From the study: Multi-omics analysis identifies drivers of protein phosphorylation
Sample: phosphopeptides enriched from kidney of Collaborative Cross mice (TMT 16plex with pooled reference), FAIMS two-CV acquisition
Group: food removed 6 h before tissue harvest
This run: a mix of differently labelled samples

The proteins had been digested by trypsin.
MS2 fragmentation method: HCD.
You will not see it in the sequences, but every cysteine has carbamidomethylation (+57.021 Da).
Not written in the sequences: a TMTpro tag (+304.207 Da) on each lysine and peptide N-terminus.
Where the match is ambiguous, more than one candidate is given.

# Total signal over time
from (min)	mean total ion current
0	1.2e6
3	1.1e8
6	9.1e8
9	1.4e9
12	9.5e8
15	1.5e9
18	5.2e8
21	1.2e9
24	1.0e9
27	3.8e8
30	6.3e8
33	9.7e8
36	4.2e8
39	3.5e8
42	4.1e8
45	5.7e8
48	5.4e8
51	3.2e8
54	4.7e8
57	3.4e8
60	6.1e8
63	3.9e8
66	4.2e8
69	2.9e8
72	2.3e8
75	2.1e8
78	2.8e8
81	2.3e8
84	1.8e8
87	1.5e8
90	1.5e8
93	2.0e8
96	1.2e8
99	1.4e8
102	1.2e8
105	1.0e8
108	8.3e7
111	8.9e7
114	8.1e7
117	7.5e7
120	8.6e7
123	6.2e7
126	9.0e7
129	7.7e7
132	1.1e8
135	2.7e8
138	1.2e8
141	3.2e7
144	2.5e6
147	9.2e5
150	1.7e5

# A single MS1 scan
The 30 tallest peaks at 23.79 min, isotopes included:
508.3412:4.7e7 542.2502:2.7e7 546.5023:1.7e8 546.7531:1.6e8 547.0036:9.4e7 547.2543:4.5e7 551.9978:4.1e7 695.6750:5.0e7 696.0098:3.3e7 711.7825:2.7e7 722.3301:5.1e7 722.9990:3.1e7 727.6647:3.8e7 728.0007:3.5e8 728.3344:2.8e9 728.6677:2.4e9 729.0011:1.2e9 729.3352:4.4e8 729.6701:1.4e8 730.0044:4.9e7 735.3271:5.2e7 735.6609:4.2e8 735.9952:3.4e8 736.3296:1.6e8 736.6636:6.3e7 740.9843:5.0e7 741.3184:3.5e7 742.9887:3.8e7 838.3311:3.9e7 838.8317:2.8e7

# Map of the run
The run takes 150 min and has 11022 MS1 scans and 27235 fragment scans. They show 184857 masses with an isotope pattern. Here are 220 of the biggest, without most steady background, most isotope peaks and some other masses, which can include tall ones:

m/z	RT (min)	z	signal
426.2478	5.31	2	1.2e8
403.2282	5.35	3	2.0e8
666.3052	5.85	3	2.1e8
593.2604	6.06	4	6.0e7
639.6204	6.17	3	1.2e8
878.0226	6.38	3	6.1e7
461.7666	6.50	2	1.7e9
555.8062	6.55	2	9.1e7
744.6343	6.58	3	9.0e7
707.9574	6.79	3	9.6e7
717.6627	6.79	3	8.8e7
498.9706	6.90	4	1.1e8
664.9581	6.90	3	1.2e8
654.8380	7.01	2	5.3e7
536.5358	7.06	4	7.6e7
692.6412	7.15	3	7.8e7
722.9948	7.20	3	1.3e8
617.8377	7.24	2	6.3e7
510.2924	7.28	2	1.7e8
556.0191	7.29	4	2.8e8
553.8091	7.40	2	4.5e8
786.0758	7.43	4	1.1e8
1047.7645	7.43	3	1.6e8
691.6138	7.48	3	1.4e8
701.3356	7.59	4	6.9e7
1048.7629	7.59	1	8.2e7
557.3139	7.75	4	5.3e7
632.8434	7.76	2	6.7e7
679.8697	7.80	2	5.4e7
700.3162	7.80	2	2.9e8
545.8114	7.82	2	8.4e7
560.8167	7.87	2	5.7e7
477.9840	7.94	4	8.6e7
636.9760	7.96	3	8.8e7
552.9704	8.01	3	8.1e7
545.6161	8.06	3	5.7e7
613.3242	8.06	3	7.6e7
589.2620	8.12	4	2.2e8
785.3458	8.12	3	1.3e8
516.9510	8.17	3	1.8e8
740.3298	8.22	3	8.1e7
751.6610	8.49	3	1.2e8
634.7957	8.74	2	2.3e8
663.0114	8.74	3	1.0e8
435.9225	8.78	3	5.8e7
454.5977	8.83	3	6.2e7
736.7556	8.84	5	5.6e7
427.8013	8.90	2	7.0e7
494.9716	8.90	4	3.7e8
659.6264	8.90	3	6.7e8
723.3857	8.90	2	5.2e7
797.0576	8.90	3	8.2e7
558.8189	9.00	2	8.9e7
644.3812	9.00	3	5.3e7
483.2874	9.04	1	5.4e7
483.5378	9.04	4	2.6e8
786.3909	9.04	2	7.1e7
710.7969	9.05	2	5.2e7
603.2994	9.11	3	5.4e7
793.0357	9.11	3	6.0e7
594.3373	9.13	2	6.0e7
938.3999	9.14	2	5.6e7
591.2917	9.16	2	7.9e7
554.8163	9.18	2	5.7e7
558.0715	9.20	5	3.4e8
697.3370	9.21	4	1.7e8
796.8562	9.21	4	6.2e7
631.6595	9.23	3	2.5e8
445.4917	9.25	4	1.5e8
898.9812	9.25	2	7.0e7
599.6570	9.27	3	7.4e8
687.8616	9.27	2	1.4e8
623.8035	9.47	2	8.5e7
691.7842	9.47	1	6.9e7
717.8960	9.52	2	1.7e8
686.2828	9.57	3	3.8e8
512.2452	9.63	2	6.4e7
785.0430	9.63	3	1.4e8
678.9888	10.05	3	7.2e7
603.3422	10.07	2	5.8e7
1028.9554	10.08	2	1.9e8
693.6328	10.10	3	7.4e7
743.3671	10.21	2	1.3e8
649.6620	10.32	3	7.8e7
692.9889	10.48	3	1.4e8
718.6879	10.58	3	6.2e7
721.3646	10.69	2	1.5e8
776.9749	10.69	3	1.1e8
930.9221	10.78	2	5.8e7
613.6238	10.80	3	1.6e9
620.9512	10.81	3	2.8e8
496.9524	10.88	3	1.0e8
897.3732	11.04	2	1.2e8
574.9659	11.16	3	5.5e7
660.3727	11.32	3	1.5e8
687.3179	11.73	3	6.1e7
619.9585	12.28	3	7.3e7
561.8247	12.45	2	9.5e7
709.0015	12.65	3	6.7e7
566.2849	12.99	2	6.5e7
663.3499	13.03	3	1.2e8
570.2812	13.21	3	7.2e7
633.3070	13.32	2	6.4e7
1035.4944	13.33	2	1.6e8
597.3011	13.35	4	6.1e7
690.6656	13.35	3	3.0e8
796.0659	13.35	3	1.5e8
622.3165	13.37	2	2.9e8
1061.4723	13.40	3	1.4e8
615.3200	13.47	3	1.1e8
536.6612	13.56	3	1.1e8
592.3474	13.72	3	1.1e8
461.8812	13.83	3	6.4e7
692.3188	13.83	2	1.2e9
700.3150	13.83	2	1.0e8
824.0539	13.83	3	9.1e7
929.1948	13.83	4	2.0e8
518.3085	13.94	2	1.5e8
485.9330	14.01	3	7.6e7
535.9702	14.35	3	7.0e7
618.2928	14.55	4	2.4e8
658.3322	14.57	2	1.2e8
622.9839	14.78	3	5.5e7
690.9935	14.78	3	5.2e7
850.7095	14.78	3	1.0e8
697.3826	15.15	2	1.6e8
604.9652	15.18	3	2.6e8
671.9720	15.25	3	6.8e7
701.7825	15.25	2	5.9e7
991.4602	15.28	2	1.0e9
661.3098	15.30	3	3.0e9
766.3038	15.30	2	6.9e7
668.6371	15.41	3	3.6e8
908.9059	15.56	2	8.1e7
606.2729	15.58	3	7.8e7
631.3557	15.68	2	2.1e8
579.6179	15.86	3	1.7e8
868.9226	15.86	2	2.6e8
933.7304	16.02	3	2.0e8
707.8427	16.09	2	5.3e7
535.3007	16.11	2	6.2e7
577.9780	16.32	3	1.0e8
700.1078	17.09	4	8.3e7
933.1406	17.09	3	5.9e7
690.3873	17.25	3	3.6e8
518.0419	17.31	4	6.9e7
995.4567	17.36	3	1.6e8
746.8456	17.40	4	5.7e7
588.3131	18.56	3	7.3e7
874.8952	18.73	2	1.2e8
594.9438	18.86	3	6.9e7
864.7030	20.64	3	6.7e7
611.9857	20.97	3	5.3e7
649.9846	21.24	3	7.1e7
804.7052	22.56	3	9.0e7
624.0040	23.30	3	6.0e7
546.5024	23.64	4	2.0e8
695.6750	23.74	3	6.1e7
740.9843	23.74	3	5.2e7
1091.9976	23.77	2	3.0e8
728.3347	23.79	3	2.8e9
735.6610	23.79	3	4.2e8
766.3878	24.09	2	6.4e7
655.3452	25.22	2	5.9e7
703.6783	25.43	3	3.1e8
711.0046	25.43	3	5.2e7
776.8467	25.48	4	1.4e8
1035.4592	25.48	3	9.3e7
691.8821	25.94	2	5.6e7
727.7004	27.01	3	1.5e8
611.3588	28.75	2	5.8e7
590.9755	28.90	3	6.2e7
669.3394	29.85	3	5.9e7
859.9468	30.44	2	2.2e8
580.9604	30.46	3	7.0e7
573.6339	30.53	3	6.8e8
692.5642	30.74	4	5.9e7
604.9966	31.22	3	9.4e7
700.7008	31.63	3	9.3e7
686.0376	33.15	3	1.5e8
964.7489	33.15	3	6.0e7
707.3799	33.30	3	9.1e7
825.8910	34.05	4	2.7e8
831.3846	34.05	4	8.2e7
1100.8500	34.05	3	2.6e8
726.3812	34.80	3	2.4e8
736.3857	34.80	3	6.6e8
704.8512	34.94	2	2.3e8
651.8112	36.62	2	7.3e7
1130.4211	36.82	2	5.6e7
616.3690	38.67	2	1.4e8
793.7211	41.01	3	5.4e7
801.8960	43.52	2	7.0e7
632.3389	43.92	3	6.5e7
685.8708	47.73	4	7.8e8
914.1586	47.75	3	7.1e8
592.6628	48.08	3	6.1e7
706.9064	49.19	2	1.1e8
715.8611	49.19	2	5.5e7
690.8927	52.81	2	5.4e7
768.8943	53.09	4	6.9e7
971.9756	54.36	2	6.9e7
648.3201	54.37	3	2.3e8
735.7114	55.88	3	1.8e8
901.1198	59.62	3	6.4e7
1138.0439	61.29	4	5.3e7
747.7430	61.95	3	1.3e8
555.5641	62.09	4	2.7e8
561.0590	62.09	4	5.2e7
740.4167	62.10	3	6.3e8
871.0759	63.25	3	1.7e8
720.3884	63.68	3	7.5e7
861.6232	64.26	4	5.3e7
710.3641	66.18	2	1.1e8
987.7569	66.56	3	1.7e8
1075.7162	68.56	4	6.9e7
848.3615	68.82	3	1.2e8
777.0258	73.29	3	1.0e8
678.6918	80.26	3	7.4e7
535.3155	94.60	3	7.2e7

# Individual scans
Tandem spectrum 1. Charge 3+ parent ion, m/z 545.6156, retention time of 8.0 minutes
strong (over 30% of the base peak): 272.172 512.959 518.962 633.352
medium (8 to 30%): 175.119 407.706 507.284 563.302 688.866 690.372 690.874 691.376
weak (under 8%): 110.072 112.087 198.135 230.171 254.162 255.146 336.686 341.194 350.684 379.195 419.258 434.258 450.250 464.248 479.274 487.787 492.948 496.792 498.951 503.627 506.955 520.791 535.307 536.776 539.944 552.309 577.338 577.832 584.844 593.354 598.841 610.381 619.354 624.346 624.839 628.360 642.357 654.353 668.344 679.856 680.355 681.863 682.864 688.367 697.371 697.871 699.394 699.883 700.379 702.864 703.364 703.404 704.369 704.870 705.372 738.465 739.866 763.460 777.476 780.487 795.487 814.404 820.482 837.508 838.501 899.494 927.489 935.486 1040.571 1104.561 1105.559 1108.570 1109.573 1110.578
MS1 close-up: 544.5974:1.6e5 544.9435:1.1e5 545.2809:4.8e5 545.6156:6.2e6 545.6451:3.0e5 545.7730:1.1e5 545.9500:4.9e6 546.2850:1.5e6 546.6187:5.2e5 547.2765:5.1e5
Fragment ions: 175.119 is y1 | 272.172 is y2 | 935.486 is y8 | 536.776 is y9++ | 434.258 is b1 | 563.302 is b2 | 350.684 is b3++ | 379.195 is b4++ | 814.404 is b5 | 407.706 is b5++ | 927.489 is b6 | 464.248 is b6++ | 1040.571 is b7 | 520.791 is b7++ | 598.841 is b8++ | 254.162 is y2-H2O | 255.146 is y2-NH3 | 341.194 is y3-H3PO4 | 610.381 is y5-H3PO4 | 780.487 is y7-H3PO4 | 837.508 is y8-H3PO4 | 419.258 is y8-H3PO4++ | 487.787 is y9-H3PO4++ | 552.309 is y10-H3PO4++ | 633.352 is b9-H3PO4++ | 535.307 is a2 | 899.494 is a6 | 512.959 is precursor-H3PO4+++ | 539.944 is precursor-NH3+++ | 110.072 is H immonium | 112.087 is R-NH3 immonium | 838.501 is y8-H3PO4 isotope
Peptide: EEHGGLIRS[Phospho]PR, confident

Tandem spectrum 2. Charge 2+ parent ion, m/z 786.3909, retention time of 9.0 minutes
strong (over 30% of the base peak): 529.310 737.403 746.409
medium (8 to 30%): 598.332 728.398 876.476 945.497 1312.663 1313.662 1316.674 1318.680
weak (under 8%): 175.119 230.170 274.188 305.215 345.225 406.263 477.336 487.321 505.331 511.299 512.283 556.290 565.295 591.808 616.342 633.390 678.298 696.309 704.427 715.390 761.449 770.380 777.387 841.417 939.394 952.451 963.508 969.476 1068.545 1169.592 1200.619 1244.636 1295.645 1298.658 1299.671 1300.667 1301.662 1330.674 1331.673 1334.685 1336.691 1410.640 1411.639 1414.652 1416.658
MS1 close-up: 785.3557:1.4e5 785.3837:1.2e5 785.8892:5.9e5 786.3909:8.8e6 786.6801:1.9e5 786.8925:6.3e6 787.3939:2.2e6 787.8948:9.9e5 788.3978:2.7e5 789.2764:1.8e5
Fragment ions: 175.119 is y1 | 274.188 is y2 | 345.225 is y3 | 529.310 is y5 | 696.309 is y6 | 939.394 is y9 | 406.263 is b1 | 505.331 is b2 | 633.390 is b3 | 704.427 is b4 | 761.449 is b5 | 876.476 is b6 | 511.299 is y5-H2O | 512.283 is y5-NH3 | 598.332 is y6-H3PO4 | 678.298 is y6-H2O | 770.380 is y8-H3PO4 | 841.417 is y9-H3PO4 | 969.476 is y10-H3PO4 | 1068.545 is y11-H3PO4 | 487.321 is b2-H2O | 945.497 is b7-H3PO4 | 1200.619 is b10-H3PO4 | 477.336 is a2 | 737.403 is precursor-H3PO4++ | 777.387 is precursor-H2O++ | 305.215 is intact tag
Peptide: TVQAGDS[Phospho]PSAVR, confident

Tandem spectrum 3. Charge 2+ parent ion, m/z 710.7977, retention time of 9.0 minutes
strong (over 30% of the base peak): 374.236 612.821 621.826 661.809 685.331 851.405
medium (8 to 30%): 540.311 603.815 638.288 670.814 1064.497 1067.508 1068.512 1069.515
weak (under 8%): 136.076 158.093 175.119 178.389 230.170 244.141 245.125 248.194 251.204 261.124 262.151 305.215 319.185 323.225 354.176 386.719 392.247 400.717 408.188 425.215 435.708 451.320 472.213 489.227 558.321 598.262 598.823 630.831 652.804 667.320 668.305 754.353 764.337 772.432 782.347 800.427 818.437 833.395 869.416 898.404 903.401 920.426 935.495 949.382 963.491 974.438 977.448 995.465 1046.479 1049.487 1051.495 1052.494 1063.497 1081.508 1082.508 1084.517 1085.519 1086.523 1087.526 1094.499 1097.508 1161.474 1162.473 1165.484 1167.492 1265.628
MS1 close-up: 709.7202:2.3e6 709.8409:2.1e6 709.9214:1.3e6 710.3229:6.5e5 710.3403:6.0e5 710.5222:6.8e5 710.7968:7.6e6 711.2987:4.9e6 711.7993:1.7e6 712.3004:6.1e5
Fragment ions: 175.119 is y1 | 262.151 is y2 | 425.215 is y3 | 685.331 is y5 | 949.382 is y7 | 472.213 is b1 | 158.093 is y1-NH3 | 244.141 is y2-H2O | 245.125 is y2-NH3 | 408.188 is y3-NH3 | 667.320 is y5-H2O | 668.305 is y5-NH3 | 754.353 is y6-H3PO4 | 851.405 is y7-H3PO4 | 638.288 is b3-H3PO4 | 898.404 is b5-H3PO4 | 661.809 is precursor-H3PO4++ | 136.076 is Y immonium | 305.215 is intact tag
Peptide: S[Phospho]PS[Phospho]PYYSR, confident

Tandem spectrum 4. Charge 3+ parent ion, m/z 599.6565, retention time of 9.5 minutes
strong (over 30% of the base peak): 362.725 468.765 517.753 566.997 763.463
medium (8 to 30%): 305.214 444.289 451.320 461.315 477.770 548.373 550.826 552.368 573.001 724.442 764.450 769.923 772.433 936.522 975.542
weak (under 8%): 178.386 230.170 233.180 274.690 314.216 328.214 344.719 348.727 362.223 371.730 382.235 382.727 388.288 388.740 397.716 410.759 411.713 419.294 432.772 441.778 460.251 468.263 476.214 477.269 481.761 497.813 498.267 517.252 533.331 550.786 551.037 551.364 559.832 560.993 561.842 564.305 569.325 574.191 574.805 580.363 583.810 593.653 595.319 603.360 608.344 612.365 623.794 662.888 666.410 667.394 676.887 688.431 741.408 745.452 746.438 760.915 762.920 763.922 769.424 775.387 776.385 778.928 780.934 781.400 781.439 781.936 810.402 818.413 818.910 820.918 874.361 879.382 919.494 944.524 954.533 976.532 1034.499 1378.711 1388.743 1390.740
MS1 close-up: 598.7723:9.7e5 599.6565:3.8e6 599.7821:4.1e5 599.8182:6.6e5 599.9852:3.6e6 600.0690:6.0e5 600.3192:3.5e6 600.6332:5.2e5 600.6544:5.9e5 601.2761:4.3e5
Fragment ions: 451.320 is y1 | 552.368 is y2 | 666.410 is y3 | 763.463 is y4 | 382.235 is y4++ | 975.542 is y6 | 461.315 is b1 | 328.214 is b3++ | 411.713 is b4++ | 1034.499 is b6 | 517.753 is b6++ | 745.452 is y4-H2O | 746.438 is y4-NH3 | 724.442 is b4-H3PO4 | 362.725 is b4-H3PO4++ | 936.522 is b6-H3PO4 | 468.765 is b6-H3PO4++ | 566.997 is precursor-H3PO4+++ | 593.653 is precursor-H2O+++ | 574.191 is int(PPS[Phospho]PD) | 305.214 is intact tag | 976.532 is y6 isotope
Peptide: RPPS[Phospho]PDPNTK, confident

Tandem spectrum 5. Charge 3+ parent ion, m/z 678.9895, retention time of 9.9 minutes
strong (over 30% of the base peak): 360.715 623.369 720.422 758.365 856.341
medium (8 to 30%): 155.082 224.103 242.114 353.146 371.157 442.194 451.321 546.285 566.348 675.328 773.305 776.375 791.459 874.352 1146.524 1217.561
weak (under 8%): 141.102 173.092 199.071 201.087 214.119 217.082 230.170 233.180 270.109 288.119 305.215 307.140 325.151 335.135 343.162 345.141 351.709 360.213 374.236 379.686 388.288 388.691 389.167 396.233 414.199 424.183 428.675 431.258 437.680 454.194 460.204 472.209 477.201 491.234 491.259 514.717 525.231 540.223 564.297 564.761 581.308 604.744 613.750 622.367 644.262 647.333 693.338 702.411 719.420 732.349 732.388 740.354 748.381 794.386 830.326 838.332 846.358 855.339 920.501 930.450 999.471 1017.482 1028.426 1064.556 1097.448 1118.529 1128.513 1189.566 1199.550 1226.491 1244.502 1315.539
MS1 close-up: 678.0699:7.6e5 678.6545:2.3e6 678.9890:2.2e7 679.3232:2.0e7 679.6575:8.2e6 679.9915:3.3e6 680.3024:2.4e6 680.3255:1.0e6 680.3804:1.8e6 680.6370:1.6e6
Fragment ions: 451.321 is y1 | 566.348 is y2 | 623.369 is y3 | 720.422 is y4 | 360.715 is y4++ | 791.459 is y5 | 396.233 is y5++ | 920.501 is y6 | 1064.556 is y8 | 581.308 is y9++ | 472.209 is b1 | 644.262 is b3 | 773.305 is b4 | 874.352 is b5 | 1028.426 is b7 | 1244.502 is b9 | 1315.539 is b10 | 702.411 is y4-H2O | 351.709 is y4-H2O++ | 431.258 is b2-H3PO4 | 546.285 is b3-H3PO4 | 675.328 is b4-H3PO4 | 776.375 is b5-H3PO4 | 856.341 is b5-H2O | 930.450 is b7-H3PO4 | 1017.482 is b8-H3PO4 | 1097.448 is b8-H2O | 1146.524 is b9-H3PO4 | 1226.491 is b9-H2O | 1217.561 is b10-H3PO4 | 846.358 is a5 | 155.082 is int(PG) | 173.092 is int(EA-CO) | 199.071 is int(SE-H2O) | 201.087 is int(EA) | 217.082 is int(SE) | 224.103 is int(PGS-H2O) | 242.114 is int(PGS) | 270.109 is int(PGD) | 288.119 is int(SEA) | 343.162 is int(TPGS) | 345.141 is int(GSEA) | 371.157 is int(PGSE) | 442.194 is int(PGSEA) | 305.215 is intact tag
Peptide: S[Phospho]GDETPGSEAPGDK, confident

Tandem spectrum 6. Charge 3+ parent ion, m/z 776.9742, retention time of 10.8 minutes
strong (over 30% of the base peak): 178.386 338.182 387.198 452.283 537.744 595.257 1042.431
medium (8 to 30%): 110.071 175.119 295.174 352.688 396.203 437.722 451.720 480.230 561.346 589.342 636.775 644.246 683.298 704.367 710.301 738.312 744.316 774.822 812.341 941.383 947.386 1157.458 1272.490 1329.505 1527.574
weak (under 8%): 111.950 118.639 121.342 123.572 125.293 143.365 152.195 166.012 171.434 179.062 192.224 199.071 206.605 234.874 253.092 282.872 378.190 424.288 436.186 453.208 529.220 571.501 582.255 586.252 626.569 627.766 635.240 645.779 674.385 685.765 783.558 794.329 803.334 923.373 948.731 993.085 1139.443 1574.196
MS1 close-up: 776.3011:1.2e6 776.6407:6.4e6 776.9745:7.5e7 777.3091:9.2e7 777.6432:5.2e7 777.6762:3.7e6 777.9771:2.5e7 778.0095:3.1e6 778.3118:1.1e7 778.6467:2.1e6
Fragment ions: 175.119 is y1 | 338.182 is y2 | 453.208 is y3 | 582.255 is y4 | 683.298 is y5 | 812.341 is y6 | 941.383 is y7 | 1042.431 is y8 | 1157.458 is y9 | 1272.490 is y10 | 1329.505 is y11 | 452.283 is b1 | 589.342 is b2 | 295.174 is b2++ | 704.367 is b3 | 352.688 is b3++ | 436.186 is b4++ | 529.220 is b6++ | 644.246 is b8++ | 794.329 is y6-H2O | 923.373 is y7-H2O | 1139.443 is y9-H2O | 1527.574 is y13-H3PO4 | 387.198 is b4-H3PO4++ | 451.720 is b5-H3PO4++ | 480.230 is b6-H3PO4++ | 537.744 is b7-H3PO4++ | 595.257 is b8-H3PO4++ | 635.240 is b8-H2O++ | 645.779 is b9-H3PO4++ | 685.765 is b9-H2O++ | 710.301 is b10-H3PO4++ | 774.822 is b11-H3PO4++ | 947.386 is b14-H3PO4++ | 424.288 is a1 | 561.346 is a2 | 744.316 is precursor-H3PO4+++ | 253.092 is int(HD) | 110.071 is H immonium
Peptide: FHDS[Phospho]EGDDTEETEDYR, confident

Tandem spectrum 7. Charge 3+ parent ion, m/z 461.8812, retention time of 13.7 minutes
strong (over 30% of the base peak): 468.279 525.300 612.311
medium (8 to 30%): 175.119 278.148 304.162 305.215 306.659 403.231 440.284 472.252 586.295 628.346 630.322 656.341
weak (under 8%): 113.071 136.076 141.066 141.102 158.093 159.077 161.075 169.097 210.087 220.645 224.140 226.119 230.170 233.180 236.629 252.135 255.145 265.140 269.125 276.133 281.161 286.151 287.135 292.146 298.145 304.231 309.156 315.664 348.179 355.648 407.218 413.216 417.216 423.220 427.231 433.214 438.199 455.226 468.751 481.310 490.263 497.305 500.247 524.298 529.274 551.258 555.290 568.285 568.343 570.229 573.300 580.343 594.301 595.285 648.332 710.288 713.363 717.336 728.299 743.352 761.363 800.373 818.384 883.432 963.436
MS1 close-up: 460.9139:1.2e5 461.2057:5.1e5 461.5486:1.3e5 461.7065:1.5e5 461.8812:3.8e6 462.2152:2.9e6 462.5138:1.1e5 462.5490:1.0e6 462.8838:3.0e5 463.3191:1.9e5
Fragment ions: 175.119 is y1 | 304.162 is y2 | 403.231 is y3 | 570.229 is y4 | 728.299 is y6 | 468.279 is b1 | 525.300 is b2 | 656.341 is b3 | 713.363 is b4 | 158.093 is y1-NH3 | 286.151 is y2-H2O | 287.135 is y2-NH3 | 472.252 is y4-H3PO4 | 236.629 is y4-H3PO4++ | 573.300 is y5-H3PO4 | 630.322 is y6-H3PO4 | 710.288 is y6-H2O | 315.664 is y6-H3PO4++ | 355.648 is y6-H2O++ | 761.363 is y7-H3PO4 | 818.384 is y8-H3PO4 | 883.432 is b6-H3PO4 | 440.284 is a1 | 497.305 is a2 | 628.346 is a3 | 141.066 is int(GT-H2O) | 159.077 is int(GT) | 136.076 is Y immonium | 305.215 is intact tag
Peptide: YGMGTS[Phospho]VER, confident

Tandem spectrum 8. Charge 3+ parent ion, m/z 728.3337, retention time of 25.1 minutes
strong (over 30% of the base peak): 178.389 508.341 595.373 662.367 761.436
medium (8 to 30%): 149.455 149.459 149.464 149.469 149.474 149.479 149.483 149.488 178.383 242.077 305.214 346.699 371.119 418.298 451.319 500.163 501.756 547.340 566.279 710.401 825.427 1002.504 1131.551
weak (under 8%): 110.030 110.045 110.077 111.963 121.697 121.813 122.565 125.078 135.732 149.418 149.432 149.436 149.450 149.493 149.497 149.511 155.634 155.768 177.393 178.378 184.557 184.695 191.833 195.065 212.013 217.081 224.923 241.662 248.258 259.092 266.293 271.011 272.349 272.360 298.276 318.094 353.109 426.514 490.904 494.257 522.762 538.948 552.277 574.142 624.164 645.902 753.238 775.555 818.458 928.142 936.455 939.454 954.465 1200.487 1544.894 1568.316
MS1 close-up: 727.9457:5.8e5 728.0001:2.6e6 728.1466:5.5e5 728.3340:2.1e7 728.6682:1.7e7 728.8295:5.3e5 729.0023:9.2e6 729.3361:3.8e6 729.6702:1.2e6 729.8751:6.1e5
Fragment ions: 451.319 is y1 | 508.341 is y2 | 595.373 is y3 | 710.401 is y4 | 825.427 is y5 | 954.465 is y6 | 418.298 is b1 | 547.340 is b2 | 662.367 is b3 | 761.436 is b4 | 818.458 is b5 | 346.699 is y4-H2O++ | 936.455 is y6-H2O | 1002.504 is b7-H3PO4 | 1131.551 is b8-H3PO4 | 259.092 is int(EE) | 318.094 is int(DDS) | 305.214 is intact tag
Peptide: IEDVGS[Phospho]DEEDDSGK, confident

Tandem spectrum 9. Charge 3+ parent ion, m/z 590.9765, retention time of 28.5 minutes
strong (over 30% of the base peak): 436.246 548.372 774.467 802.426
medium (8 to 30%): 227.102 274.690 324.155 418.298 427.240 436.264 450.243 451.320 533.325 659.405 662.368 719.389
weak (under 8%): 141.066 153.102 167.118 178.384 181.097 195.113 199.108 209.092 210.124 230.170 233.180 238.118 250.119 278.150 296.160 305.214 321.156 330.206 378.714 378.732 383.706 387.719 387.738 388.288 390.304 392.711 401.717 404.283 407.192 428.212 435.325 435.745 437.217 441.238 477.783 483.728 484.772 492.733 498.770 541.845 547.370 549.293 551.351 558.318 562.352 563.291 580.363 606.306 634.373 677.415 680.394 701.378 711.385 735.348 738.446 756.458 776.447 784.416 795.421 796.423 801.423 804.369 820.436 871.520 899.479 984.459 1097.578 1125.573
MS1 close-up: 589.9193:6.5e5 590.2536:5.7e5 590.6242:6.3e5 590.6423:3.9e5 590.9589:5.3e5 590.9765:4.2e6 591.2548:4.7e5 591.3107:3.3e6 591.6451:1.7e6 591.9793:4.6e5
Fragment ions: 451.320 is y1 | 548.372 is y2 | 274.690 is y2++ | 677.415 is y3 | 774.467 is y4 | 387.738 is y4++ | 871.520 is y5 | 436.264 is y5++ | 418.298 is b1 | 533.325 is b2 | 662.368 is b3 | 719.389 is b4 | 659.405 is y3-H2O | 330.206 is y3-H2O++ | 756.458 is y4-H2O | 378.732 is y4-H2O++ | 477.783 is y6-H3PO4++ | 701.378 is b4-H2O | 802.426 is b5-H3PO4 | 899.479 is b6-H3PO4 | 1125.573 is b8-H3PO4 | 390.304 is a1 | 634.373 is a3 | 558.318 is precursor-H3PO4+++ | 167.118 is int(PP-CO) | 195.113 is int(PP) | 199.108 is int(PE-CO) | 209.092 is int(PE-H2O) | 227.102 is int(PE) | 324.155 is int(PPE) | 305.214 is intact tag
Peptide: LDEGT[Phospho]PPEPK, confident

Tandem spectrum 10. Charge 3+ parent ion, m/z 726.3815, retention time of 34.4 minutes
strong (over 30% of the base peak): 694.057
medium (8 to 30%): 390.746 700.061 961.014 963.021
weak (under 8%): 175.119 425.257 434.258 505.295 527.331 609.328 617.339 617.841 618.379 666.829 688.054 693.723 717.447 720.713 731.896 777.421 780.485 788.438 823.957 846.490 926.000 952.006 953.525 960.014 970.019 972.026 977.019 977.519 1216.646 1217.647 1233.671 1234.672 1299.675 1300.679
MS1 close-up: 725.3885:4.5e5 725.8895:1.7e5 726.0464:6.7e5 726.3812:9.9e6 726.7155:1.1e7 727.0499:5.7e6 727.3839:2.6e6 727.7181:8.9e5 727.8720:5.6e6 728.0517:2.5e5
Fragment ions: 175.119 is y1 | 527.331 is y5 | 780.485 is y7 | 390.746 is y7++ | 434.258 is b1 | 505.295 is b2 | 618.379 is b3 | 717.447 is b4 | 846.490 is b5 | 425.257 is y8-H3PO4++ | 1233.671 is y12-H3PO4 | 617.339 is y12-H3PO4++ | 1299.675 is b10-H3PO4 | 693.723 is precursor-H3PO4+++ | 720.713 is precursor-NH3+++
Peptide: EALVEPASES[Phospho]PRPALAR, confident

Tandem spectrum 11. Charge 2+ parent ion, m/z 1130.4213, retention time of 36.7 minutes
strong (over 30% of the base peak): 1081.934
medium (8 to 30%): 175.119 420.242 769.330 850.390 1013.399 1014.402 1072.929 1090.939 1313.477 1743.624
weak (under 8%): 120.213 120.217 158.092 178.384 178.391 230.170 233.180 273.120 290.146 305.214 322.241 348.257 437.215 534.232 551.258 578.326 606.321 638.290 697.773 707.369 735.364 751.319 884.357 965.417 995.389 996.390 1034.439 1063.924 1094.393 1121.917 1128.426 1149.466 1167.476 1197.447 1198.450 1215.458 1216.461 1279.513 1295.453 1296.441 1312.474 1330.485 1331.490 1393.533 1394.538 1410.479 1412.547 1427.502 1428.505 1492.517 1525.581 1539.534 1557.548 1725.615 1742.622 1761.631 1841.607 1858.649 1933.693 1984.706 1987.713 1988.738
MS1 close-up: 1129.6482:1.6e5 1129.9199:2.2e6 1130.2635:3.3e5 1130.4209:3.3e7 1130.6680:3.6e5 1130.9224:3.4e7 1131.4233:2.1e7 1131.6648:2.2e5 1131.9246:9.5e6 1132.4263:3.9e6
Fragment ions: 175.119 is y1 | 290.146 is y2 | 437.215 is y3 | 551.258 is y4 | 638.290 is y5 | 769.330 is y6 | 884.357 is y7 | 1013.399 is y8 | 1128.426 is y9 | 420.242 is b1 | 606.321 is b2 | 735.364 is b3 | 850.390 is b4 | 965.417 is b5 | 158.092 is y1-NH3 | 273.120 is y2-NH3 | 534.232 is y4-NH3 | 751.319 is y6-H2O | 995.389 is y8-H2O | 1197.447 is y10-H3PO4 | 1312.474 is y11-H3PO4 | 1427.502 is y12-H3PO4 | 1742.622 is y14-H3PO4 | 1034.439 is b6-H3PO4 | 1149.466 is b7-H3PO4 | 1393.533 is b9-H3PO4 | 578.326 is a2 | 707.369 is a3 | 1121.917 is precursor-NH3++ | 305.214 is intact tag | 996.390 is y8-H2O isotope | 1014.402 is y8 isotope | 1198.450 is y10-H3PO4 isotope
Peptide: DWEDDS[Phospho]DEDMSNFDR, confident

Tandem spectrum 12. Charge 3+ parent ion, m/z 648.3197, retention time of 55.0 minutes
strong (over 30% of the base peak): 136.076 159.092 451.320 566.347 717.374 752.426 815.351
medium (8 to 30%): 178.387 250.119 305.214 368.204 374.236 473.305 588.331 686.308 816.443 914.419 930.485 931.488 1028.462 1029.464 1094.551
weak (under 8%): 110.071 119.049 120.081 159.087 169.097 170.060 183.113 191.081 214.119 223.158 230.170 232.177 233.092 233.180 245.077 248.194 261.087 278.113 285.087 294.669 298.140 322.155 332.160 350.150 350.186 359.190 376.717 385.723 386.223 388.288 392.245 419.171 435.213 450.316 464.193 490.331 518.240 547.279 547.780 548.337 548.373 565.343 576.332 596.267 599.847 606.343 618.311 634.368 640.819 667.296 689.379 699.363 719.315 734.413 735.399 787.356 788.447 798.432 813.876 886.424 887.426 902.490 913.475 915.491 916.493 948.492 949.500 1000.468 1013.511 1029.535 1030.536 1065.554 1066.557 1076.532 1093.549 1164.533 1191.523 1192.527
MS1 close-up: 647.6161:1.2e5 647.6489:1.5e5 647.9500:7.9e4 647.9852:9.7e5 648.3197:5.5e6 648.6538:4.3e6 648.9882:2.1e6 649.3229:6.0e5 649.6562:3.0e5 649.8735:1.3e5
Fragment ions: 451.320 is y1 | 566.347 is y2 | 752.426 is y3 | 376.717 is y3++ | 915.491 is y4 | 1029.535 is y5 | 686.308 is b3 | 815.351 is b4 | 914.419 is b5 | 1028.462 is b6 | 1191.523 is b7 | 548.337 is y2-H2O | 734.413 is y3-H2O | 735.399 is y3-NH3 | 368.204 is y3-NH3++ | 473.305 is b2-H3PO4 | 588.331 is b3-H3PO4 | 717.374 is b4-H3PO4 | 816.443 is b5-H3PO4 | 930.485 is b6-H3PO4 | 1093.549 is b7-H3PO4 | 787.356 is a4 | 886.424 is a5 | 1000.468 is a6 | 214.119 is int(VN) | 245.077 is int(DE) | 250.119 is int(NY-CO) | 278.113 is int(NY) | 322.155 is int(YW-CO) | 350.150 is int(YW) | 464.193 is int(NYW) | 136.076 is Y immonium | 159.092 is W immonium | 305.214 is intact tag | 887.426 is a5 isotope | 931.488 is b6-H3PO4 isotope | 1029.464 is b6 isotope
Peptide: S[Phospho]VDEVNYWDK, confident

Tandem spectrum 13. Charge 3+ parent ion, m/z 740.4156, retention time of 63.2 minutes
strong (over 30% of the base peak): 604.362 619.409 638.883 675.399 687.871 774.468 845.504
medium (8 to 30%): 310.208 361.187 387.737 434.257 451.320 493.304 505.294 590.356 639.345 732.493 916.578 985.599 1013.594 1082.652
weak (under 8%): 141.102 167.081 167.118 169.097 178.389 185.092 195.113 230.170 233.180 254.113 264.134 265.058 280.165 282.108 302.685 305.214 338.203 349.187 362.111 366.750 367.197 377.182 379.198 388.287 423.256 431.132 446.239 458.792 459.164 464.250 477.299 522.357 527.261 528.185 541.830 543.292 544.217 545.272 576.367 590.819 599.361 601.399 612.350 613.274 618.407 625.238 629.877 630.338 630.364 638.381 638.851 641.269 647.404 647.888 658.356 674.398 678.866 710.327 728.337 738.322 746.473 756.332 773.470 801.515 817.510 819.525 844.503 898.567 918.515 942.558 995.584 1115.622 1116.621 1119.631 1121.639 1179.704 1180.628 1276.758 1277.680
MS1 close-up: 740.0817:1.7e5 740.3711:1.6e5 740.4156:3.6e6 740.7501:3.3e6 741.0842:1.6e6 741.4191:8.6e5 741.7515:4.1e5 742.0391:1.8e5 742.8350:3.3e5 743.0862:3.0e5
Fragment ions: 451.320 is y1 | 522.357 is y2 | 619.409 is y3 | 310.208 is y3++ | 732.493 is y4 | 366.750 is y4++ | 819.525 is y5 | 916.578 is y6 | 458.792 is y6++ | 1180.628 is y8 | 590.819 is y8++ | 1277.680 is y9 | 639.345 is y9++ | 687.871 is y10++ | 434.257 is b1 | 505.294 is b2 | 604.362 is b3 | 675.399 is b4 | 774.468 is b5 | 845.504 is b6 | 942.558 is b7 | 601.399 is y3-H2O | 801.515 is y5-H2O | 898.567 is y6-H2O | 985.599 is y7-H3PO4 | 493.304 is y7-H3PO4++ | 1082.652 is y8-H3PO4 | 541.830 is y8-H3PO4++ | 1179.704 is y9-H3PO4 | 590.356 is y9-H3PO4++ | 630.338 is y9-H2O++ | 1276.758 is y10-H3PO4 | 638.883 is y10-H3PO4++ | 678.866 is y10-H2O++ | 674.398 is y11-H3PO4++ | 844.503 is y15-H3PO4++ | 477.299 is a2 | 576.367 is a3 | 647.404 is a4 | 746.473 is a5 | 817.510 is a6 | 141.102 is int(AP-CO) | 167.081 is int(PS-H2O) | 167.118 is int(PP-CO) | 169.097 is int(AP) | 185.092 is int(PS) | 195.113 is int(PP) | 265.058 is int(PS[Phospho]) | 362.111 is int(PPS[Phospho]) | 459.164 is int(PPPS[Phospho]) | 305.214 is intact tag
Peptide: EAVAVAPPPS[Phospho]PSLPAK, confident

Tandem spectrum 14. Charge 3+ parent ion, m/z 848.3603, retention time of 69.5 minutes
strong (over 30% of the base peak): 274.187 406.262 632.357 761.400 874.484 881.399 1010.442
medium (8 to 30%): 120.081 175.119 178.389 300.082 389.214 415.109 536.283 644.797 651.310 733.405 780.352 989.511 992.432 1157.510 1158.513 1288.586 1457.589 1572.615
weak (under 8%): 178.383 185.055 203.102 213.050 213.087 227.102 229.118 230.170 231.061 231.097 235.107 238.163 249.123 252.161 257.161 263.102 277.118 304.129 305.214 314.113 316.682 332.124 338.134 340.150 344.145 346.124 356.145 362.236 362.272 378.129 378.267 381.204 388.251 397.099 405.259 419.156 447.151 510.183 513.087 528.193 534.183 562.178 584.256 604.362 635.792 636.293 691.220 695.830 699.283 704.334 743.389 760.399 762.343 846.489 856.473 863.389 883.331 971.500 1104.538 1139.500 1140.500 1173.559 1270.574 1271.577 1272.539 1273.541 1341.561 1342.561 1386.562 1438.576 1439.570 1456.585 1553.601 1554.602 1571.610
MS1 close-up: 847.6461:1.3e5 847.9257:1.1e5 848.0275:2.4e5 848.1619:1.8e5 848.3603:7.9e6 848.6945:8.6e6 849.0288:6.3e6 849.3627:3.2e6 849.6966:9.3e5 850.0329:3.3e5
Fragment ions: 175.119 is y1 | 274.187 is y2 | 389.214 is y3 | 536.283 is y4 | 651.310 is y5 | 780.352 is y6 | 881.399 is y7 | 1010.442 is y8 | 1157.510 is y9 | 1272.539 is y10 | 406.262 is b1 | 632.357 is b3 | 761.400 is b4 | 874.484 is b5 | 989.511 is b6 | 1104.538 is b7 | 1386.562 is b9 | 257.161 is y2-NH3 | 762.343 is y6-H2O | 863.389 is y7-H2O | 992.432 is y8-H2O | 1139.500 is y9-H2O | 1341.561 is y11-H3PO4 | 1456.585 is y12-H3PO4 | 1571.610 is y13-H3PO4 | 883.331 is y14-NH3++ | 743.389 is b4-H2O | 856.473 is b5-H2O | 971.500 is b6-H2O | 1173.559 is b8-H3PO4 | 1288.586 is b9-H3PO4 | 378.267 is a1 | 604.362 is a3 | 733.405 is a4 | 846.489 is a5 | 203.102 is int(ET-CO) | 213.087 is int(ET-H2O) | 227.102 is int(PE) | 229.118 is int(LD) | 231.061 is int(DD) | 231.097 is int(ET) | 235.107 is int(DF-CO) | 249.123 is int(FE-CO) | 263.102 is int(DF) | 277.118 is int(FE) | 338.134 is int(PEE-H2O) | 344.145 is int(LDD) | 346.124 is int(TED) | 356.145 is int(PEE) | 378.129 is int(DFD) | 513.087 is int(DDS[Phospho]D) | 584.256 is int(PEELD) | 699.283 is int(PEELDD) | 120.081 is F immonium | 305.214 is intact tag | 1140.500 is y9-H2O isotope | 1158.513 is y9 isotope | 1273.541 is y10 isotope | 1342.561 is y11-H3PO4 isotope
Peptide: TPEELDDS[Phospho]DFETEDFDVR, confident

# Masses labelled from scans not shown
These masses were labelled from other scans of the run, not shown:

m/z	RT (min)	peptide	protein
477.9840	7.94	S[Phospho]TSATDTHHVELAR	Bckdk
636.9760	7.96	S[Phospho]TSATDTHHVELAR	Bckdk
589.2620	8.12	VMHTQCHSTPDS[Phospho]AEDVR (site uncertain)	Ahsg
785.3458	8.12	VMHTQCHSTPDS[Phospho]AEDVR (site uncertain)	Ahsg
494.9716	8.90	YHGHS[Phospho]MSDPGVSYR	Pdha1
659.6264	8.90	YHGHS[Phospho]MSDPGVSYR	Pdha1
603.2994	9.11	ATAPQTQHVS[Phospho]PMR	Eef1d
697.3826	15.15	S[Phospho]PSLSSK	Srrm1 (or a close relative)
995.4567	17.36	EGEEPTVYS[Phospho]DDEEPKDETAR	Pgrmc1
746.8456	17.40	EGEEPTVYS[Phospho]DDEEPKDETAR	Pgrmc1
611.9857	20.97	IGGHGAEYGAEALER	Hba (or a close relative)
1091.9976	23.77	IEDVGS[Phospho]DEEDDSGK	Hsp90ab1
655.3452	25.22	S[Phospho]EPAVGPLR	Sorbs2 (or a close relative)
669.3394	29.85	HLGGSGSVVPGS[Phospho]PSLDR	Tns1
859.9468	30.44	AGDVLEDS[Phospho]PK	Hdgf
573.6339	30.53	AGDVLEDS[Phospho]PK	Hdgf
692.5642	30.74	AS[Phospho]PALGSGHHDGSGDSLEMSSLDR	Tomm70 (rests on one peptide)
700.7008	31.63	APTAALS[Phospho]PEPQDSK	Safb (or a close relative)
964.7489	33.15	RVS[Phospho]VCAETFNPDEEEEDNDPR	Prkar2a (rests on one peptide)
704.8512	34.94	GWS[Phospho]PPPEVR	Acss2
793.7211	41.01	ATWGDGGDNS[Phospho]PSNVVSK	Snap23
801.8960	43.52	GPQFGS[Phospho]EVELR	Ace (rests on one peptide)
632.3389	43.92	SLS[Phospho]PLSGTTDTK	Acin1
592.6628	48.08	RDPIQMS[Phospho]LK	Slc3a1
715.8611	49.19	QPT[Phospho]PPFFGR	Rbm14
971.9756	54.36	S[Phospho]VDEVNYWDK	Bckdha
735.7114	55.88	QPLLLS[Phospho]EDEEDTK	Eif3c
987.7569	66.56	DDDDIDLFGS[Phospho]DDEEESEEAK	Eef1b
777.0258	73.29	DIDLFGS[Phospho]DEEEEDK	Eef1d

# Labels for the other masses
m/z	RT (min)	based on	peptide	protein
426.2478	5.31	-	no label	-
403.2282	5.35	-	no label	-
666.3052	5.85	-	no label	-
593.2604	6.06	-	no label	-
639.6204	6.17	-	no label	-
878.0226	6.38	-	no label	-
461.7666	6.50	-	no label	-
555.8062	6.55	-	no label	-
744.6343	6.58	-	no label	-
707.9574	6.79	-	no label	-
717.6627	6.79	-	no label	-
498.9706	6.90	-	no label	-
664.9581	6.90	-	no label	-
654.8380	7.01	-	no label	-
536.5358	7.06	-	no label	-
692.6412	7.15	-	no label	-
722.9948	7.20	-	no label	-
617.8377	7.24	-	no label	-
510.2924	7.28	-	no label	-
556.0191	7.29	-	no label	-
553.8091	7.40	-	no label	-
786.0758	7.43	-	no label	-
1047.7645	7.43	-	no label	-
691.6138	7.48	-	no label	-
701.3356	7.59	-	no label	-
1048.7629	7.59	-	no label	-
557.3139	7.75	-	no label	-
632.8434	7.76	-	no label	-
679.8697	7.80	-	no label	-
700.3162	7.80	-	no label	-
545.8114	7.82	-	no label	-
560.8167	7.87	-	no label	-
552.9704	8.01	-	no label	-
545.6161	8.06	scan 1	EEHGGLIRS[Phospho]PR	U2af2
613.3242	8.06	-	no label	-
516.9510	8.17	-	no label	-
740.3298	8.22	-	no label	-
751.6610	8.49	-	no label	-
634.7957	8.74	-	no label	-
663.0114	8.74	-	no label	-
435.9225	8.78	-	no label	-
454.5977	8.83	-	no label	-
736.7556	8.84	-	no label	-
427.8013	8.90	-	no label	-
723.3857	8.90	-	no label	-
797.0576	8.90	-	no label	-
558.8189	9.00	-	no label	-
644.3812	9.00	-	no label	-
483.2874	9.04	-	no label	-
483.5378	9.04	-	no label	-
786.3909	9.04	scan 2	TVQAGDS[Phospho]PSAVR	Cdhr5
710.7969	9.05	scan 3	S[Phospho]PS[Phospho]PYYSR	Tra2a (or a close relative)
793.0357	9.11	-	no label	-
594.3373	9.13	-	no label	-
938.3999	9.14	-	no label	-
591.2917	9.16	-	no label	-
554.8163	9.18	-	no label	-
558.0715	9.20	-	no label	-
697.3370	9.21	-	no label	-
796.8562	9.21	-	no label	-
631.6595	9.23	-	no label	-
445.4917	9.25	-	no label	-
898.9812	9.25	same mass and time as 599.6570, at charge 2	RPPS[Phospho]PDPNTK	Sptbn1
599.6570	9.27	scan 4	RPPS[Phospho]PDPNTK	Sptbn1
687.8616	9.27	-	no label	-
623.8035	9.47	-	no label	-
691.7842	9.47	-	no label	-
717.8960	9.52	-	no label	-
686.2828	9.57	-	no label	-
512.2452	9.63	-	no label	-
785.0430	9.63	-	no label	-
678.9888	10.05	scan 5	S[Phospho]GDETPGSEAPGDK	Hnrnpul2
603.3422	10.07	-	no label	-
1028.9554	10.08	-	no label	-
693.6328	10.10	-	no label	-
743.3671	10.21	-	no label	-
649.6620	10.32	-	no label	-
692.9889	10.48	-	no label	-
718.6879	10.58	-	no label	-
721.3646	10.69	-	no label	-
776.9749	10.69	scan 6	FHDS[Phospho]EGDDTEETEDYR	Bclaf1
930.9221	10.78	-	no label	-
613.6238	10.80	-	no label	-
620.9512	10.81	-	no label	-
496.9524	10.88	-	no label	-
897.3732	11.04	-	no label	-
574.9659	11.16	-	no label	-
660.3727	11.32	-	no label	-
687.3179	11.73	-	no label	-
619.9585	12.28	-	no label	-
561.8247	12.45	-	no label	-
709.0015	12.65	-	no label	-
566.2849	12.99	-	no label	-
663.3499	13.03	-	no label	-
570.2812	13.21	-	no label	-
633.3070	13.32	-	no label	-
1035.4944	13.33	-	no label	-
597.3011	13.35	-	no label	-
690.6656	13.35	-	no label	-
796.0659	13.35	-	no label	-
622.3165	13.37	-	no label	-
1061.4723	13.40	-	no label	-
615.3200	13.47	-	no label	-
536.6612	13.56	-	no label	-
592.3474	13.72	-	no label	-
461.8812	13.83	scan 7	YGMGTS[Phospho]VER	Pdha1
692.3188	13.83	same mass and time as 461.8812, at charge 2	YGMGTS[Phospho]VER	Pdha1
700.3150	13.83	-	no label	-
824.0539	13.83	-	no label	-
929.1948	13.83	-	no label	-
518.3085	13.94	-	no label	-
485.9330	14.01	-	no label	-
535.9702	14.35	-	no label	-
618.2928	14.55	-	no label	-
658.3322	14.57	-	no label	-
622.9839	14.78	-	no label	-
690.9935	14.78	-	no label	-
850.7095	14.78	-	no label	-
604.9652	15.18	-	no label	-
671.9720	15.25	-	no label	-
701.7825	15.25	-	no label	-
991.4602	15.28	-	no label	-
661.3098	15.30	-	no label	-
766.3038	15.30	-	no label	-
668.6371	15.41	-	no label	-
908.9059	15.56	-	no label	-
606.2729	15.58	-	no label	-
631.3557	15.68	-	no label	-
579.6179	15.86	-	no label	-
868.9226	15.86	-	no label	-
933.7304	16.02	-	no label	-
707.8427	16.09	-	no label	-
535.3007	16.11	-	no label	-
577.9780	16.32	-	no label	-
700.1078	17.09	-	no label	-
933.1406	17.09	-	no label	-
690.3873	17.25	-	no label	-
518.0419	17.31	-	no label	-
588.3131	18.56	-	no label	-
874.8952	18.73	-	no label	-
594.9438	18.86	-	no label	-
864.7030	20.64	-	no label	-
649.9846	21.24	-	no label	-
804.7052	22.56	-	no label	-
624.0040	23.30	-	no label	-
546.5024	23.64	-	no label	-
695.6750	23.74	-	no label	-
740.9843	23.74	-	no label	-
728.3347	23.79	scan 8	IEDVGS[Phospho]DEEDDSGK	Hsp90ab1
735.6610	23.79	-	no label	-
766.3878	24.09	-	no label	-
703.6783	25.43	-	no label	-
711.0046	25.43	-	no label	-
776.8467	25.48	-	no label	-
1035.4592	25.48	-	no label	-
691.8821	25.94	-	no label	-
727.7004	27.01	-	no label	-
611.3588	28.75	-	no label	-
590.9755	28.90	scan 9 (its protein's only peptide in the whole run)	LDEGT[Phospho]PPEPK	Tln2 (rests on one peptide)
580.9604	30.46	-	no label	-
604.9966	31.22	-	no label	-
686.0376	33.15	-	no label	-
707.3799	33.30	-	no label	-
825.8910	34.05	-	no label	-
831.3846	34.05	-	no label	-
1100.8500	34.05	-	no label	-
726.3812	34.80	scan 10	EALVEPASES[Phospho]PRPALAR	Nherf1
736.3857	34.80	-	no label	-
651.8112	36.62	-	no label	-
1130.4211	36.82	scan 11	DWEDDS[Phospho]DEDMSNFDR	Ptges3
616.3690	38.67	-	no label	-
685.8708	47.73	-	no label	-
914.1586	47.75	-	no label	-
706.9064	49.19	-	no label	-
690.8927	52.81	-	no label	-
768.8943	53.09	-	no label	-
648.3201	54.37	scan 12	S[Phospho]VDEVNYWDK	Bckdha
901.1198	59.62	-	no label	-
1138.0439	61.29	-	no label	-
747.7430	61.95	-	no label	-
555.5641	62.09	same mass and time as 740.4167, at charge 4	EAVAVAPPPS[Phospho]PSLPAK	Lrp2
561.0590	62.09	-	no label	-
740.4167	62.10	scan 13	EAVAVAPPPS[Phospho]PSLPAK	Lrp2
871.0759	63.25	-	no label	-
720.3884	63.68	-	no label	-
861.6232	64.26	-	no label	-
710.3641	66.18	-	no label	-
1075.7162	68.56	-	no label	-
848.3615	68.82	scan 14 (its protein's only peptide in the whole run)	TPEELDDS[Phospho]DFETEDFDVR	Ctnna1 (rests on one peptide)
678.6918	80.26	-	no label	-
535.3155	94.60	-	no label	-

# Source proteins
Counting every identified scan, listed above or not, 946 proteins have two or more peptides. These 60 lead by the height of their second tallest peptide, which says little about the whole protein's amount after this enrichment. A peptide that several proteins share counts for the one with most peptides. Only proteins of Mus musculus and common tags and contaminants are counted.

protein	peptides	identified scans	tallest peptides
Pyruvate dehydrogenase E1 component subunit alpha, somatic form, mitochondrial (Pdha1, P35486)	2	11	6.7e8 6.4e7
Tensin-1 (Tns1, E9Q0S6)	25	39	8.1e7 5.9e7 4.1e7
Elongation factor 1-delta (Eef1d, P57776)	2	8	1.0e8 5.4e7
Serine/arginine repetitive matrix protein 1 (Srrm1, Q52KI8)	14	20	1.6e8 4.8e7 2.6e7
Apoptotic chromatin condensation inducer in the nucleus (Acin1, Q9JIX8)	12	22	6.5e7 4.4e7 3.8e7
Na(+)/H(+) exchange regulatory cofactor NHE-RF1 (Nherf1, P70441)	5	9	2.4e8 3.8e7 2.6e6
Bcl-2-associated transcription factor 1 (Bclaf1, Q8K019)	8	14	1.1e8 2.9e7 1.2e7
Hemoglobin subunit alpha (Hba, P01942)	6	12	5.3e7 2.9e7 5.8e6
Spectrin beta chain, non-erythrocytic 1 (Sptbn1, Q62261)	10	18	7.4e8 2.5e7 1.9e7
Tight junction protein 2 (Tjp2, Q9Z0U1)	8	8	3.2e7 2.5e7 1.4e7
Electrogenic sodium bicarbonate cotransporter 1 (Slc4a4, O88343)	7	18	2.4e7 2.1e7 1.9e7
Hemoglobin subunit beta-1 (Hbb-b1, P02088)	14	31	2.3e7 1.9e7 1.1e7
Choline-phosphate cytidylyltransferase A (Pcyt1a, P49586)	3	9	4.5e7 1.9e7 7.6e6
Acyl-coenzyme A thioesterase 1 (Acot1, O55137)	3	4	2.0e7 1.9e7 1.0e5
Hepatoma-derived growth factor (Hdgf, P51859)	3	10	2.2e8 1.8e7 9.6e5
LIM domain only 7 (Lmo7, E9PYF4)	12	17	2.8e7 1.7e7 9.8e6
Thyroid hormone receptor-associated protein 3 (Thrap3, Q569Z6)	10	11	1.8e7 1.6e7 1.1e7
Acetyl-coenzyme A synthetase, cytoplasmic (Acss2, Q9QXG4)	2	6	2.3e8 1.6e7
Pleckstrin homology domain-containing family A member 7 (Plekha7, Q3UIL6)	9	19	1.7e7 1.5e7 7.3e6
Ladinin-1 (Lad1, P57016)	6	8	3.0e7 1.4e7 7.8e6
Transformer-2 protein homolog alpha (Tra2a, Q6PFR5) (or a close relative)	2	2	5.2e7 1.4e7
Vinculin (Vcl, Q64727)	11	14	2.4e7 1.3e7 1.2e7
Dematin (Dmtn, Q9WV69)	8	12	2.0e7 1.3e7 6.9e6
Amino acid transporter heavy chain SLC3A1 (Slc3a1, Q91WV7)	2	8	6.1e7 1.3e7
Catenin beta-1 (Ctnnb1, Q02248)	3	6	1.5e7 1.3e7 0
STE20/SPS1-related proline-alanine-rich protein kinase (Stk39, Q9Z1W9)	2	5	1.8e7 1.3e7
Nuclear ubiquitous casein and cyclin-dependent kinase substrate 1 (Nucks1, Q80XU3)	8	10	1.4e7 1.2e7 2.2e6
Cingulin-like protein 1 (Cgnl1, Q6AW69)	7	10	3.2e7 1.2e7 3.0e6
Secretogranin-1 (Chgb, P16014)	6	8	1.8e7 1.2e7 6.6e6
Spectrin alpha chain, non-erythrocytic 1 (Sptan1, P16546)	11	13	2.0e7 1.1e7 8.7e6
Ubiquitin carboxyl-terminal hydrolase 10 (Usp10, P52479)	3	8	1.1e7 1.1e7 7.0e5
Heterogeneous nuclear ribonucleoprotein U-like protein 2 (Hnrnpul2, Q00PI9)	3	5	7.2e7 1.1e7 6.9e5
5'-AMP-activated protein kinase subunit beta-1 (Prkab1, Q9R078)	4	4	2.2e7 1.1e7 1.9e5
Serine/arginine repetitive matrix protein 2 (Srrm2, Q8BTI8)	29	43	1.1e7 1.0e7 8.6e6
SAFB-like transcription modulator (Sltm, Q8CH25)	2	4	2.6e7 1.0e7
Scaffold attachment factor B1 (Safb, D3YXK2)	4	5	9.3e7 9.8e6 1.2e6
RNA polymerase-associated protein LEO1 (Leo1, Q5XJE5)	6	6	1.0e7 9.1e6 3.3e6
Isoform 2 of Synaptopodin (Synpo, Q8CC35-2) (or a close relative)	10	18	1.0e7 8.9e6 5.3e6
Aquaporin-2 (Aqp2, P56402)	2	3	3.5e7 8.8e6
Myosin light chain kinase, smooth muscle (Mylk, Q6PDN3)	5	15	2.2e7 8.7e6 7.4e5
Tensin-2 (Tns2, Q8CGB6)	10	18	1.3e7 8.6e6 3.5e6
Actin, cytoplasmic 2 (Actg1, P63260)	8	19	8.7e6 8.4e6 2.9e6
Osteopontin (Spp1, P10923)	5	7	1.9e7 8.3e6 5.1e5
Heterogeneous nuclear ribonucleoproteins C1/C2 (Hnrnpc, Q9Z204)	4	7	1.3e7 7.9e6 6.4e6
UBX domain-containing protein 6 (Ubxn6, Q99PL6)	2	2	9.3e6 7.8e6
17S U2 SnRNP complex component HTATSF1 (Htatsf1, Q8BGC0)	5	6	2.3e7 7.7e6 4.9e6
Alpha-adducin (Add1, Q9QYC0)	7	11	1.2e7 7.6e6 2.4e6
Ribonucleoprotein PTB-binding 1 (Raver1, Q9CW46)	2	5	1.9e7 7.0e6
Eukaryotic translation initiation factor 3 subunit C (Eif3c, Q8R1B4)	2	3	1.8e8 6.9e6
Catenin delta-1 (Ctnnd1, P30999)	10	17	1.7e7 6.8e6 6.4e6
Calcium-regulated heat stable protein 1 (Carhsp1, Q9CR86)	2	2	1.4e7 6.7e6
Microtubule-associated protein 4 (Map4, P27546)	12	17	1.4e7 6.3e6 5.2e6
Heat shock protein HSP 90-beta (Hsp90ab1, P11499)	9	26	2.8e9 6.1e6 2.6e6
Serine/threonine-protein kinase PRP4 homolog (Prp4k, Q61136)	5	5	8.1e6 6.1e6 0
Sulfate anion transporter 1 (Slc26a1, P58735)	3	3	1.3e7 6.1e6 1.1e6
Protein-glutamine gamma-glutamyltransferase K (Tgm1, Q9JLF6)	4	5	9.8e6 6.0e6 9.7e5
InaD-like protein (Patj, Q63ZW7)	8	9	1.5e7 5.9e6 4.1e6
Protein 4.1 (Epb41, A0A068WAQ5)	7	9	9.4e6 5.8e6 1.2e6
Protein Aster-B (Gramd1b, Q80TI0)	4	6	2.3e7 5.7e6 0
E3 ubiquitin-protein ligase HUWE1 (Huwe1, Q7TMY8)	5	5	8.0e6 5.7e6 1.7e6